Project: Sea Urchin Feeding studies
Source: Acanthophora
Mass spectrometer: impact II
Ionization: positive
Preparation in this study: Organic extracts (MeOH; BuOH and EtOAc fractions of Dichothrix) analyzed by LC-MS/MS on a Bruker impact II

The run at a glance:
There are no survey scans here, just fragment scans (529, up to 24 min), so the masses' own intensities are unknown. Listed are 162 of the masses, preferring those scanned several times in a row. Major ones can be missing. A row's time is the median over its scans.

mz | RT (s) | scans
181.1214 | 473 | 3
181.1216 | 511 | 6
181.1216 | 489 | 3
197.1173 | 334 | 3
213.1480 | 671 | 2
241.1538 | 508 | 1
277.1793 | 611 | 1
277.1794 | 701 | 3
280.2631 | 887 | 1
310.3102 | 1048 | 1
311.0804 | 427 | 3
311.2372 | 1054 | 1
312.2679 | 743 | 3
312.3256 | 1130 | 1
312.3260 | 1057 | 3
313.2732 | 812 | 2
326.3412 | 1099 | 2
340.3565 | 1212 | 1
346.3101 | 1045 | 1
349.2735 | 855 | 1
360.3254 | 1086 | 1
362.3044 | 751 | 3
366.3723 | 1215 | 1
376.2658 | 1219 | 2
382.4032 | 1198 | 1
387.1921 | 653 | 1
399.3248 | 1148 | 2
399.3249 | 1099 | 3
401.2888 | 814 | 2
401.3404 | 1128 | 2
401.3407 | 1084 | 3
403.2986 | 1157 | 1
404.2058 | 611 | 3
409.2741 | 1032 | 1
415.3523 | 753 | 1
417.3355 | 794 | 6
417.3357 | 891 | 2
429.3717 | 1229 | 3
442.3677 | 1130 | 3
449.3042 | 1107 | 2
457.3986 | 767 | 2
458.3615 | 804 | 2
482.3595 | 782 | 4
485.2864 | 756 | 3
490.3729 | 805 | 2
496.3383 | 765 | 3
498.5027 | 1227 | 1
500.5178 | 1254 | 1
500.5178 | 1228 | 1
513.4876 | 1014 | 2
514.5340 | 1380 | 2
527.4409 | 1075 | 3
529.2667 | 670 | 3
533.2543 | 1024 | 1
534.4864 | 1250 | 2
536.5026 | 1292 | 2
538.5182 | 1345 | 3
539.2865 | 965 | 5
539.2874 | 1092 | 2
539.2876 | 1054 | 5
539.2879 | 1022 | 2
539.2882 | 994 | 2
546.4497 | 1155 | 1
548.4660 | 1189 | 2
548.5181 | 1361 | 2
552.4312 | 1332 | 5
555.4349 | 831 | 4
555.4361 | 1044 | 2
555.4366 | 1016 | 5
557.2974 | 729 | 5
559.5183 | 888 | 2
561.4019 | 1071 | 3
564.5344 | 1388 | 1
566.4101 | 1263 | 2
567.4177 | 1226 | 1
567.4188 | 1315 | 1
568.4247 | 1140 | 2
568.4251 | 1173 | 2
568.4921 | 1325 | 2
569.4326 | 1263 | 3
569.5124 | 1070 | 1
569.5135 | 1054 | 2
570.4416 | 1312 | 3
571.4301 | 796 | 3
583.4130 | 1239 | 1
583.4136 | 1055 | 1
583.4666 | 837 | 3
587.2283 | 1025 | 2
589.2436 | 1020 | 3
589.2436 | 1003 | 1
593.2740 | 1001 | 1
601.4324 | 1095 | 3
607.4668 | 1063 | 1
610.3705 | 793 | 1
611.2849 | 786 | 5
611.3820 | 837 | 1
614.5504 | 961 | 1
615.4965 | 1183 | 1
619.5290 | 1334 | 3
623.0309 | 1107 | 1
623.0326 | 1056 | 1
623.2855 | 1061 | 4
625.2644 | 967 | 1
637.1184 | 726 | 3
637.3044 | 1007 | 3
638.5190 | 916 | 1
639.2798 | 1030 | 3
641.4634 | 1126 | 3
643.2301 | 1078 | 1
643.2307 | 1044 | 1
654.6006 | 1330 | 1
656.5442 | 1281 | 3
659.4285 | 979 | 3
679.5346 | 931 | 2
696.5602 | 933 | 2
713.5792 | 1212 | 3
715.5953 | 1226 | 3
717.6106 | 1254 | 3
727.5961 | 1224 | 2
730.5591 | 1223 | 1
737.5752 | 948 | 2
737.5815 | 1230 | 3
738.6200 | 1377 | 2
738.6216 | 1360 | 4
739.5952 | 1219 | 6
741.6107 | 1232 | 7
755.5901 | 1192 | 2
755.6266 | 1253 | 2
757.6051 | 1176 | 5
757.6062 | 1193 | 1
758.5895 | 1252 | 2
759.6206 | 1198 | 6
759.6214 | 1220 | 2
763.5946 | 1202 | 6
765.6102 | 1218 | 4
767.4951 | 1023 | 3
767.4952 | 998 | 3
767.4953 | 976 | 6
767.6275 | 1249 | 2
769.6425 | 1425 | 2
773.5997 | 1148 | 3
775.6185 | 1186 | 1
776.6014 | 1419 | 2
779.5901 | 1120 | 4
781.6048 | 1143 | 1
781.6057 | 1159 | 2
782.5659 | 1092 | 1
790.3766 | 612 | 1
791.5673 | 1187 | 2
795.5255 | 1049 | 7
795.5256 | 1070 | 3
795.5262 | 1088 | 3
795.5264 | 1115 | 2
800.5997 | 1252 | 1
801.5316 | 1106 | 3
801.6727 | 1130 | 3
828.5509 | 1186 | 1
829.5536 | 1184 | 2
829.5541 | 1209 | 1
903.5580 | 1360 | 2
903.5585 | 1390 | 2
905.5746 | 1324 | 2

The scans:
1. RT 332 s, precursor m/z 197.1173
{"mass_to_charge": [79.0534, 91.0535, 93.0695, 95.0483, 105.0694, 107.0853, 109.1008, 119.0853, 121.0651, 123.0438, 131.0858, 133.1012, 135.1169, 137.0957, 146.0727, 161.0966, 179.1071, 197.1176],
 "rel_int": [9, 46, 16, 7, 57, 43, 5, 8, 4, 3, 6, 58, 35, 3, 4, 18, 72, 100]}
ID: Neutral formula C11H16O3 ([M+H]+); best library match Loliolide, SMILES CC1(C)CC(O)CC2(C)OC(=O)C=C12. Class: Organoheterocyclic compounds > Benzofurans.
Assigned peaks:
79.0534 C6H7+
91.0535 C7H7+
93.0695 C7H9+
95.0483 C6H7O+
105.0694 C8H9+
107.0853 C8H11+
109.1008 C8H13+
119.0853 C9H11+
121.0651 C8H9O+
123.0438 C7H7O2+
131.0858 C10H11+
133.1012 C10H13+
135.1169 C10H15+
137.0957 C9H13O+
161.0966 C11H13O+
197.1176 precursor

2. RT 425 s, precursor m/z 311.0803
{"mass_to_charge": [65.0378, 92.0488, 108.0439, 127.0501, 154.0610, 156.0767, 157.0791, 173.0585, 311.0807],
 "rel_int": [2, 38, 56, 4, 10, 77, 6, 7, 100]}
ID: Sulfadimethoxine, C12H14N4O4S, [M+H]+, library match (level 2). SMILES COc1cc(NS(=O)(=O)c2ccc(N)cc2)nc(OC)n1.
Assigned peaks:
65.0378 C5H5+
92.0488 C6H6N+ from *c1ccc(N)cc1
108.0439 C6H6NO+
127.0501 C5H7N2O2+
154.0610 C6H8N3O2+ from *Nc1cc(OC)nc(OC)n1
156.0767 C6H10N3O2+ from *Nc1cc(OC)nc(OC)n1
311.0807 precursor

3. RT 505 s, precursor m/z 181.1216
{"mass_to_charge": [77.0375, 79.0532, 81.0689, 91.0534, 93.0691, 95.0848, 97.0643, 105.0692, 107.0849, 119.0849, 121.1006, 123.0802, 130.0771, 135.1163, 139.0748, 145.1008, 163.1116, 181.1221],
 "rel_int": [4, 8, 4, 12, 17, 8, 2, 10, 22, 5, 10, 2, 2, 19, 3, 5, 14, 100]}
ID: [M+H]+ of Dihydroactinidiolide (C11H16O2); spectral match. CC1(C)CCCC2(C)OC(=O)C=C12. Class: Organoheterocyclic compounds / Benzofurans.
Assigned peaks:
79.0532 C6H7+
81.0689 C6H9+
91.0534 C7H7+
93.0691 C7H9+
95.0848 C7H11+
97.0643 C6H9O+
105.0692 C8H9+
107.0849 C8H11+
119.0849 C9H11+
121.1006 C9H13+
123.0802 C8H11O+
135.1163 C10H15+
139.0748 C8H11O2+
145.1008 C11H13+
163.1116 C11H15O+
181.1221 precursor

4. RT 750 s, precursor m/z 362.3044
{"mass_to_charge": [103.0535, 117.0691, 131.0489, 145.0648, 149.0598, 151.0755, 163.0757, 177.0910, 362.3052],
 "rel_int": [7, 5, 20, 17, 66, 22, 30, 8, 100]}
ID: [M+H]+ of C23H39NO2; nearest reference CCCCCCCCCCCCCCCNC(C(=O)O)c1ccccc1, or a close isomer. Chain isomers are possible.
Assigned peaks:
131.0489 C9H7O+
145.0648 C10H9O+
149.0598 C9H9O2+
151.0755 C9H11O2+
163.0757 C10H11O2+
177.0910 C11H13O2+
362.3052 precursor

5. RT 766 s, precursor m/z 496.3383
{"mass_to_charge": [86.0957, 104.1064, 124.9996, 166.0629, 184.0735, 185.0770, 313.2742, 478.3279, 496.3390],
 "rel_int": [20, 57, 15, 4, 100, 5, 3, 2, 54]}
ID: Fragments are those of a lysophosphatidylcholine. Mass fits LPC 16:0, C24H50NO7P, as [M+H]+.
Assigned peaks:
86.0957 C5H12N+
104.1064 C5H14NO+
124.9996 C2H6O4P+
166.0629 C5H13NO3P+
184.0735 C5H15NO4P+
496.3390 precursor

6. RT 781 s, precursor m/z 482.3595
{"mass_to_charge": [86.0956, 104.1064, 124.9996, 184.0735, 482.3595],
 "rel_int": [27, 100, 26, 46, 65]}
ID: Probably LPC O-16:0, C24H52NO6P, as [M+H]+. (p = 0.84).
Assigned peaks:
86.0956 C5H12N+
104.1064 C5H14NO+
124.9996 C2H6O4P+
184.0735 C5H15NO4P+
482.3595 precursor

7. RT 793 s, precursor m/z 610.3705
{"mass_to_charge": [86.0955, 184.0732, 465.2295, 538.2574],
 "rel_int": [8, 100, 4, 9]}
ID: Probably PC 21:1;O2, C29H56NO10P, as [M+H]+. (p = 0.82).
Assigned peaks:
86.0955 C5H12N+
184.0732 C5H15NO4P+

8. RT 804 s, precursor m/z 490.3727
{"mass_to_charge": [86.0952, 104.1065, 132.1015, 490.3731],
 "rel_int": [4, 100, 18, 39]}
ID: Tentatively LDGCC 16:0, CCCCCCCCCCCCCCCC(=O)OCC(O)COC(OCC[N+](C)(C)C)C(=O)[O-] or a related isomer (C26H51NO7, [M+H]+). (p = 0.54).
Structure candidates for C26H51NO7 [M+H]+, most likely first:
LDGCC 16:0, CCCCCCCCCCCCCCCC(=O)OCC(O)COC(OCC[N+](C)(C)C)C(=O)[O-], p=42%
something else, p=58%
Assigned peaks:
104.1065 C5H14NO+
132.1015 C6H14NO2+
490.3731 precursor

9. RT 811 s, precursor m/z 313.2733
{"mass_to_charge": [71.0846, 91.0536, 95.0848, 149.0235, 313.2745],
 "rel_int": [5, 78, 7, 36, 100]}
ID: A weak lead: MG 16:0, C19H38O4, [M+H-H2O]+. (p = 0.56).
Assigned peaks:
71.0846 C5H11+
91.0536 C7H7+
95.0848 C7H11+
313.2745 precursor

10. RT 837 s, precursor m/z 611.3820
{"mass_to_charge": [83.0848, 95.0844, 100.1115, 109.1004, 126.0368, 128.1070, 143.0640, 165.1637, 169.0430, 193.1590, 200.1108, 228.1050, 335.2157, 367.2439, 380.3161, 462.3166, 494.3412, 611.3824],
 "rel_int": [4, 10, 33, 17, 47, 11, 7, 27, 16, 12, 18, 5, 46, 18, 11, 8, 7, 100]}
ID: [M+H]+ of C31H54N4O6S; probably CCCC(CCC(C)C1OC(=O)C(C)NC(=O)C(C(C)CC)N(C)C(=O)C2(C)CSC(=N2)C(C)NC(=O)C1(C)C)OC or a near isomer. (p = 0.73).
Assigned peaks:
83.0848 C6H11+
95.0844 C7H11+
100.1115 C6H14N+
109.1004 C8H13+
126.0368 C6H8NS+
128.1070 C7H14NO+
143.0640 C6H11N2S+
165.1637 C12H21+
169.0430 C7H9N2OS+
193.1590 C13H21O+
200.1108 C10H18NOS+
228.1050 C11H18NO2S+
367.2439 C19H33N3O4+•
380.3161 C23H42NO3+
494.3412 C27H48N3O3S+
611.3824 precursor

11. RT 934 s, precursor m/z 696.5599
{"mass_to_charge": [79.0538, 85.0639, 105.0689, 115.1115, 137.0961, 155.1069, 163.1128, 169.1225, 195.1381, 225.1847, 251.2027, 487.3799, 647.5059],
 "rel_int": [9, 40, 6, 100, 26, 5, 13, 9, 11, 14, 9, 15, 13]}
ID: Tentatively 4,6,8,10,12,14,16,18,20,22-decamethoxyheptacos-1-ene, C=CCC(CC(CC(CC(CC(CC(CC(CC(CC(CC(CCCCC)OC)OC)OC)OC)OC)OC)OC)OC)OC)OC or a related isomer (C37H74O10, [M+NH4]+). (p = 0.65).
Assigned peaks:
79.0538 C6H7+
85.0639 C5H9O+
105.0689 C8H9+
115.1115 C7H15O+
137.0961 C9H13O+
155.1069 C9H15O2+
169.1225 C10H17O2+
195.1381 C12H19O2+
225.1847 C14H25O2+
647.5059 C36H71O9+

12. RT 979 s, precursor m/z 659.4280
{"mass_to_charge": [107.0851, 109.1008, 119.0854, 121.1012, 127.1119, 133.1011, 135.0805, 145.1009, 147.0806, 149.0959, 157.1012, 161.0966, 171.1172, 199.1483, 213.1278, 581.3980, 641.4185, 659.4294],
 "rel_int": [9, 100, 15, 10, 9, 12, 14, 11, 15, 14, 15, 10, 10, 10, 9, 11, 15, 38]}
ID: Level 2: Fucoxanthin | C42H58O6 | [M+H]+ | CC(=O)OC1CC(C)(C)C(=C=CC(C)=CC=CC(C)=CC=CC=C(C)C=CC=C(C)C(=O)CC23OC2(C)CC(O)CC3(C)C)C(C)(O)C1 Isomers are not excluded. (Lipids and lipid-like molecules / Prenol lipids).
Assigned peaks:
107.0851 C8H11+
109.1008 C8H13+
119.0854 C9H11+
121.1012 C9H13+
127.1119 C8H15O+
133.1011 C10H13+
135.0805 C9H11O+
145.1009 C11H13+
147.0806 C10H11O+
149.0959 C10H13O+
157.1012 C12H13+
161.0966 C11H13O+
171.1172 C13H15+
199.1483 C15H19+
213.1278 C15H17O+
659.4294 precursor

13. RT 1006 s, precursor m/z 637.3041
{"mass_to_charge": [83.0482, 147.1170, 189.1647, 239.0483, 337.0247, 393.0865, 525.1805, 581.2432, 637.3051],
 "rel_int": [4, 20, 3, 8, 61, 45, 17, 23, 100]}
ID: Tentatively CC(C)(C)c1ccc(OP2(=O)OCC3(CO2)COP(=O)(Oc2ccc(C(C)(C)C)cc2C(C)(C)C)OC3)c(C(C)(C)C)c1 (C33H50O8P2, [M+H]+). (p = 0.63).
Structure candidates for C33H50O8P2 [M+H]+, most likely first:
CC(C)(C)c1ccc(OP2(=O)OCC3(CO2)COP(=O)(Oc2ccc(C(C)(C)C)cc2C(C)(C)C)OC3)c(C(C)(C)C)c1, p=63%
something else, p=37%
Assigned peaks:
83.0482 C5H7O+
147.1170 C11H15+
337.0247 C18H10O5P+
393.0865 C15H23O8P2+
525.1805 C25H35O8P2+
581.2432 C29H43O8P2+
637.3051 precursor

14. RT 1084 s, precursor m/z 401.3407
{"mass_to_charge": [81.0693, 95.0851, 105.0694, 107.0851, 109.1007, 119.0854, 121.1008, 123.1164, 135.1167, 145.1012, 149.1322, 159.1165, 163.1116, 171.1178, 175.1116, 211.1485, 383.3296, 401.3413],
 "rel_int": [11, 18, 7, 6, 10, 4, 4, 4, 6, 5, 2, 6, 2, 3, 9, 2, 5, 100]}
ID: Level 3: C27H44O2 | [M+H]+ | 7-Oxocholesterol or isomer | C1(C(C)CCCC(C)C)CCC2C3C(=O)C=C4CC(O)CCC4(C)C3CCC12C The isomer Calcidiol (C=C1CCC(O)CC1=CC=C1CCCC2(C)C1CCC2C(C)CCCC(C)(C)O) fits about as well.
Assigned peaks:
81.0693 C6H9+
95.0851 C7H11+
105.0694 C8H9+
107.0851 C8H11+
109.1007 C8H13+
119.0854 C9H11+
121.1008 C9H13+
123.1164 C9H15+
135.1167 C10H15+
145.1012 C11H13+
149.1322 C11H17+
159.1165 C12H15+
163.1116 C11H15O+
175.1116 C12H15O+
211.1485 C16H19+
383.3296 C27H43O+
401.3413 precursor

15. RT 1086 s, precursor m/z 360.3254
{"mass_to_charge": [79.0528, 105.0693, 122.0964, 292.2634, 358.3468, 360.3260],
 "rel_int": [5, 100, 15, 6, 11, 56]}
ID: Tentatively C16 0 N-Acyl 2-phenylethylamine, CCCCCCCCCCCCCCCC(=O)NCCc1ccccc1 or a related isomer (C24H41NO, [M+H]+). (p = 0.58).
Structure candidates for C24H41NO [M+H]+, most likely first:
C16 0 N-Acyl 2-phenylethylamine, CCCCCCCCCCCCCCCC(=O)NCCc1ccccc1, p=22%
something else, p=78%
Assigned peaks:
105.0693 C8H9+
122.0964 C8H12N+
292.2634 C19H34NO+
360.3260 precursor

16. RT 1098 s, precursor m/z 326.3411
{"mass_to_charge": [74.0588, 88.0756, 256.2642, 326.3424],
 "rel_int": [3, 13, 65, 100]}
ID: Tentatively amylamine-C16:0, CCCCCCCCCCCCCCCC(=O)NCCCCC or a related isomer (C21H43NO, [M+H]+). (p = 0.68).
Assigned peaks:
88.0756 C4H10NO+
256.2642 C16H34NO+
326.3424 precursor

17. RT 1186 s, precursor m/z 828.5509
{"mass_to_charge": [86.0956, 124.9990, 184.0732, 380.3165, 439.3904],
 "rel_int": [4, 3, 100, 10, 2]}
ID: Lipid: PC 40:9 (C48H78NO8P, [M+H]+).
Assigned peaks:
86.0956 C5H12N+
184.0732 C5H15NO4P+
380.3165 C23H42NO3+

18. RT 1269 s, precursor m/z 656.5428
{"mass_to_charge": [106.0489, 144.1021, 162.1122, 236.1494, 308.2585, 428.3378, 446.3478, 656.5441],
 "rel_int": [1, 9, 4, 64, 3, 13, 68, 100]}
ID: Fragments are those of a DGTS or DGTA betaine lipid. Mass fits DGTS 28:0, C38H73NO7, as [M+H]+. Only the total of carbons and double bonds is known.
Assigned peaks:
144.1021 C7H14NO2+
162.1122 C7H16NO3+
236.1494 C10H22NO5+
308.2585 C19H34NO2+
428.3378 C24H46NO5+
446.3478 C24H48NO6+
656.5441 precursor

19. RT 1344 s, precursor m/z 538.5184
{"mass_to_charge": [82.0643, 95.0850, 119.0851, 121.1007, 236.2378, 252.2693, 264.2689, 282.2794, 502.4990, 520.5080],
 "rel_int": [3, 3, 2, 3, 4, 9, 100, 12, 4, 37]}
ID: Level 3: Cer 18:1;O2/16:0 | C34H67NO3 | [M+H]+.
Assigned peaks:
236.2378 C16H30N+
264.2689 C18H34N+
282.2794 C18H36NO+
502.4990 C34H64NO+
520.5080 C34H66NO2+

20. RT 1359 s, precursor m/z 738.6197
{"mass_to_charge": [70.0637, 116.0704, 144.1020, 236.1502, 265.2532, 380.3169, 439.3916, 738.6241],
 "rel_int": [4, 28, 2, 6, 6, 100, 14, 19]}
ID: Lipid: DGTS 34:1 (C44H83NO7, [M+H]+).
Assigned peaks:
116.0704 C5H10NO2+
265.2532 C18H33O+
380.3169 C23H42NO3+
738.6241 precursor

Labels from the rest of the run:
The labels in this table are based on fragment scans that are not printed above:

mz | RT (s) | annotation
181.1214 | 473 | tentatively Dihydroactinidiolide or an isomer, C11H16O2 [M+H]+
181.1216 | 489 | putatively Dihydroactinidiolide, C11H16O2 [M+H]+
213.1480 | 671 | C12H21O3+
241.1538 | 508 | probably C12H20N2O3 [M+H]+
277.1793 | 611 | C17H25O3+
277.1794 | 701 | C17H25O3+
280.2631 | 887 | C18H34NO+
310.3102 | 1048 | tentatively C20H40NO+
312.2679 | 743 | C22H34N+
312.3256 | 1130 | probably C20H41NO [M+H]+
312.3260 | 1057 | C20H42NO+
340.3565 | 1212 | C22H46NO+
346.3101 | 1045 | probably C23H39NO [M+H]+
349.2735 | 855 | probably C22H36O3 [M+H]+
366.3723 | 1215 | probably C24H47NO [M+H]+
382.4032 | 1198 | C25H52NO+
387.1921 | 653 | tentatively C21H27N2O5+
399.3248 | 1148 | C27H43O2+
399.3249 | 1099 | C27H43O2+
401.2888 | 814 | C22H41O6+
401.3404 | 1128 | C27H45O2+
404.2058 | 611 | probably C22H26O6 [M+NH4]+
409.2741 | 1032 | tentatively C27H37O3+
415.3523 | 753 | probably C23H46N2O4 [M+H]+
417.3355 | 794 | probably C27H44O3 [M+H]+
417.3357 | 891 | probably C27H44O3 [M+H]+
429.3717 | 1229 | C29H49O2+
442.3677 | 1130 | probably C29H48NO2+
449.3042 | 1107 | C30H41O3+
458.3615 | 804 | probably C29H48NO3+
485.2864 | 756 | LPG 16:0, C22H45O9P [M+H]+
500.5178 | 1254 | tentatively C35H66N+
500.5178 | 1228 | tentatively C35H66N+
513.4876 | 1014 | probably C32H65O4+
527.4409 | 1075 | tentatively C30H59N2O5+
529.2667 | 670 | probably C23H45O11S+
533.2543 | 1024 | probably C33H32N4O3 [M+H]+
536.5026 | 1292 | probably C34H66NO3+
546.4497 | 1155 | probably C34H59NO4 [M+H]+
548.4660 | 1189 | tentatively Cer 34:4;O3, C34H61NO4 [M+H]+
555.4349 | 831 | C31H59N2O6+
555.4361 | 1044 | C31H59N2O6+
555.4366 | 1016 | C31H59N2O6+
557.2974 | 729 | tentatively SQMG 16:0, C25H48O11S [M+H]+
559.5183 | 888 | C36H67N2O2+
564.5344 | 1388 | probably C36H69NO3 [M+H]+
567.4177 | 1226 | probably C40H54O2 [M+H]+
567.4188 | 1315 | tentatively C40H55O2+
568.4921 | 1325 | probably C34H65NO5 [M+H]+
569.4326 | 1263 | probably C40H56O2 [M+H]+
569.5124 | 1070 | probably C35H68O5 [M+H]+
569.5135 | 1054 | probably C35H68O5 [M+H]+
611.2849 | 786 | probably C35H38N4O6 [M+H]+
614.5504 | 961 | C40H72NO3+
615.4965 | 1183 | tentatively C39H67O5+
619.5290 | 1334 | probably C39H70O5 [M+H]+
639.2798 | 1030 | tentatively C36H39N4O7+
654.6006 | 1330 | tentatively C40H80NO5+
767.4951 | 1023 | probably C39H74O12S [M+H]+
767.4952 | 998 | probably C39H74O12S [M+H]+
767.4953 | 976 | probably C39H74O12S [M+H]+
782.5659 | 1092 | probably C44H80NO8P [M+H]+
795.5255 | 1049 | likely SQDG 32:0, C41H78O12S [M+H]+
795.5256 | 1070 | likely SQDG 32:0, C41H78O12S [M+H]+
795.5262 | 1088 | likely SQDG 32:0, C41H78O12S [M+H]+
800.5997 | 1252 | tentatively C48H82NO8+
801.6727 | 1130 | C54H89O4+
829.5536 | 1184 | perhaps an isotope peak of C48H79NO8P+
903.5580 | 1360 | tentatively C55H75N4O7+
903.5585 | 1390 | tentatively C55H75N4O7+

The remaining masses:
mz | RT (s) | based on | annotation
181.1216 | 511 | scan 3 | putatively Dihydroactinidiolide, C11H16O2 [M+H]+
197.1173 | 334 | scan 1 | putatively Loliolide, C11H16O3 [M+H]+
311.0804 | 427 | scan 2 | putatively Sulfadimethoxine, C12H14N4O4S [M+H]+, often an added standard
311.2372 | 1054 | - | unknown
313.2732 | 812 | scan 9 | tentatively MG 16:0, C19H38O4 [M+H-H2O]+
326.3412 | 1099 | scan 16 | tentatively amylamine-C16:0 or an isomer, C21H43NO [M+H]+, usually a lab contaminant
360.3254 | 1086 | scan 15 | tentatively C16 0 N-Acyl 2-phenylethylamine or an isomer, C24H41NO [M+H]+
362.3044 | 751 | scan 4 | tentatively CCCCCCCCCCCCCCCNC(C(=O)O)c1ccccc1 or an isomer, C23H39NO2 [M+H]+
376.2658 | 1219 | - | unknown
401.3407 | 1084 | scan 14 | tentatively 7-Oxocholesterol or an isomer, C27H44O2 [M+H]+
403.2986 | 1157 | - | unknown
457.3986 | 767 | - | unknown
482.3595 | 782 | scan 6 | likely LPC O-16:0, C24H52NO6P [M+H]+
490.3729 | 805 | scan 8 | tentatively LDGCC 16:0 or an isomer, C26H51NO7 [M+H]+
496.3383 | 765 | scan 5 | LPC 16:0, C24H50NO7P [M+H]+
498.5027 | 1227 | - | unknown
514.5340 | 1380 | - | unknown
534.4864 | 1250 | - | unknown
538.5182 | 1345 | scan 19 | Cer 18:1;O2/16:0, C34H67NO3 [M+H]+
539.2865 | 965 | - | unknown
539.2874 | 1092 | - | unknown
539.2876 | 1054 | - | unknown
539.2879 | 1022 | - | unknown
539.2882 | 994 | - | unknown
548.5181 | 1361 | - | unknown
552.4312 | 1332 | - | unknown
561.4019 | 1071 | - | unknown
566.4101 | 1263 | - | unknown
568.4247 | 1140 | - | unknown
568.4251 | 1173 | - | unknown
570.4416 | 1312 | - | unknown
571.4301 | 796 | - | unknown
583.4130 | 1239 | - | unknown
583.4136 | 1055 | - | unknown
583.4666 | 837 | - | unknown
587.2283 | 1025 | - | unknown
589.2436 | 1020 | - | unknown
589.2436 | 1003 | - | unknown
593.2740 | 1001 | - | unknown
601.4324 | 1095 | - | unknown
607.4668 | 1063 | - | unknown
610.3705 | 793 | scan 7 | likely PC 21:1;O2, C29H56NO10P [M+H]+
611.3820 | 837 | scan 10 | likely CCCC(CCC(C)C1OC(=O)C(C)NC(=O)C(C(C)CC)N(C)C(=O)C2(C)CSC(=N2)C(C)NC(=O)C1(C)C)OC or an isomer, C31H54N4O6S [M+H]+
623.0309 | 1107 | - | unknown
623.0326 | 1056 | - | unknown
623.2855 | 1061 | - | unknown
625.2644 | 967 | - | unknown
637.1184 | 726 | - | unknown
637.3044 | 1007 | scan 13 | tentatively CC(C)(C)c1ccc(OP2(=O)OCC3(CO2)COP(=O)(Oc2ccc(C(C)(C)C)cc2C(C)(C)C)OC3)c(C(C)(C)C)c1, C33H50O8P2 [M+H]+, usually a lab contaminant
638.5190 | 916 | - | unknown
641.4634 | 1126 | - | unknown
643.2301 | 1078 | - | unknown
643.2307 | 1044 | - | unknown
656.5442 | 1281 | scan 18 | DGTS 28:0, C38H73NO7 [M+H]+
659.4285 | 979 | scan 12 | putatively Fucoxanthin, C42H58O6 [M+H]+
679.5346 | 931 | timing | probably [M+H]+ of the molecule that gives 696.5602 (C37H74O10)
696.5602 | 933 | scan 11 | tentatively 4,6,8,10,12,14,16,18,20,22-decamethoxyheptacos-1-ene or an isomer, C37H74O10 [M+NH4]+
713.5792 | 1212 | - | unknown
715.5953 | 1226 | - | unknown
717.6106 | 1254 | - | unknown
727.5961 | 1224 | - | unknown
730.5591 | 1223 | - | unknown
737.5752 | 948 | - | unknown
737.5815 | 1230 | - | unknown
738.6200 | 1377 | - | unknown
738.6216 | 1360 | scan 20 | DGTS 34:1, C44H83NO7 [M+H]+
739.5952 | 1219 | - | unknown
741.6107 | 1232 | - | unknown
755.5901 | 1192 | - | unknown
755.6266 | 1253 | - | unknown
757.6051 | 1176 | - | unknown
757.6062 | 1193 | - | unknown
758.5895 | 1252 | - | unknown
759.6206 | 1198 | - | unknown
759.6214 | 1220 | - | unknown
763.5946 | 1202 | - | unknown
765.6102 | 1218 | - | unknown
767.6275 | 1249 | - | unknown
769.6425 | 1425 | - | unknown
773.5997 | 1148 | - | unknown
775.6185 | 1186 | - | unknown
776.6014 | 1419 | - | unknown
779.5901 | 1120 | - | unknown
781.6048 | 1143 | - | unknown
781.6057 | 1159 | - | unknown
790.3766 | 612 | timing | probably [2M+NH4]+ of the molecule that gives 404.2058 (C22H26O6)
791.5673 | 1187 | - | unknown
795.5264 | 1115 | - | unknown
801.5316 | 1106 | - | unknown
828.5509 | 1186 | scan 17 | PC 40:9, C48H78NO8P [M+H]+
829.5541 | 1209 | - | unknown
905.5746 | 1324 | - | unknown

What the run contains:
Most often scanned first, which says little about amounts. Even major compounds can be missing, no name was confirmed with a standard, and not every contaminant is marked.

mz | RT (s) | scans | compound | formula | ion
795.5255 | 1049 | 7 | likely SQDG 32:0 | C41H78O12S | [M+H]+
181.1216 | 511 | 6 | putatively Dihydroactinidiolide | C11H16O2 | [M+H]+
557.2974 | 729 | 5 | tentatively SQMG 16:0 | C25H48O11S | [M+H]+
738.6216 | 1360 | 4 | DGTS 34:1 | C44H83NO7 | [M+H]+
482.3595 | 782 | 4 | likely LPC O-16:0 | C24H52NO6P | [M+H]+
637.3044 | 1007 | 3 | tentatively CC(C)(C)c1ccc(OP2(=O)OCC3(CO2)COP(=O)(Oc2ccc(C(C)(C)C)cc2C(C)(C)C)OC3)c(C(C)(C)C)c1, usually a lab contaminant | C33H50O8P2 | [M+H]+
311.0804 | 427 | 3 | putatively Sulfadimethoxine, often an added standard | C12H14N4O4S | [M+H]+
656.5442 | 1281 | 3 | DGTS 28:0 | C38H73NO7 | [M+H]+
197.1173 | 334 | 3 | putatively Loliolide | C11H16O3 | [M+H]+
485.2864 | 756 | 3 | LPG 16:0 | C22H45O9P | [M+H]+
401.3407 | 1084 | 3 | tentatively 7-Oxocholesterol or an isomer | C27H44O2 | [M+H]+
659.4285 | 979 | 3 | putatively Fucoxanthin | C42H58O6 | [M+H]+
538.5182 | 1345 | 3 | Cer 18:1;O2/16:0 | C34H67NO3 | [M+H]+
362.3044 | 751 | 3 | tentatively CCCCCCCCCCCCCCCNC(C(=O)O)c1ccccc1 or an isomer | C23H39NO2 | [M+H]+
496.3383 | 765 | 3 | LPC 16:0 | C24H50NO7P | [M+H]+
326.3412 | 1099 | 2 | tentatively amylamine-C16:0 or an isomer, usually a lab contaminant | C21H43NO | [M+H]+
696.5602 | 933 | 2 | tentatively 4,6,8,10,12,14,16,18,20,22-decamethoxyheptacos-1-ene or an isomer | C37H74O10 | [M+NH4]+
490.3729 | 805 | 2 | tentatively LDGCC 16:0 or an isomer | C26H51NO7 | [M+H]+
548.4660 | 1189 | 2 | tentatively Cer 34:4;O3 | C34H61NO4 | [M+H]+
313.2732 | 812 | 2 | tentatively MG 16:0 | C19H38O4 | [M+H-H2O]+
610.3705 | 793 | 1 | likely PC 21:1;O2 | C29H56NO10P | [M+H]+
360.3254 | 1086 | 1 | tentatively C16 0 N-Acyl 2-phenylethylamine or an isomer | C24H41NO | [M+H]+
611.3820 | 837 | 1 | likely CCCC(CCC(C)C1OC(=O)C(C)NC(=O)C(C(C)CC)N(C)C(=O)C2(C)CSC(=N2)C(C)NC(=O)C1(C)C)OC or an isomer | C31H54N4O6S | [M+H]+
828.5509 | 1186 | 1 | PC 40:9 | C48H78NO8P | [M+H]+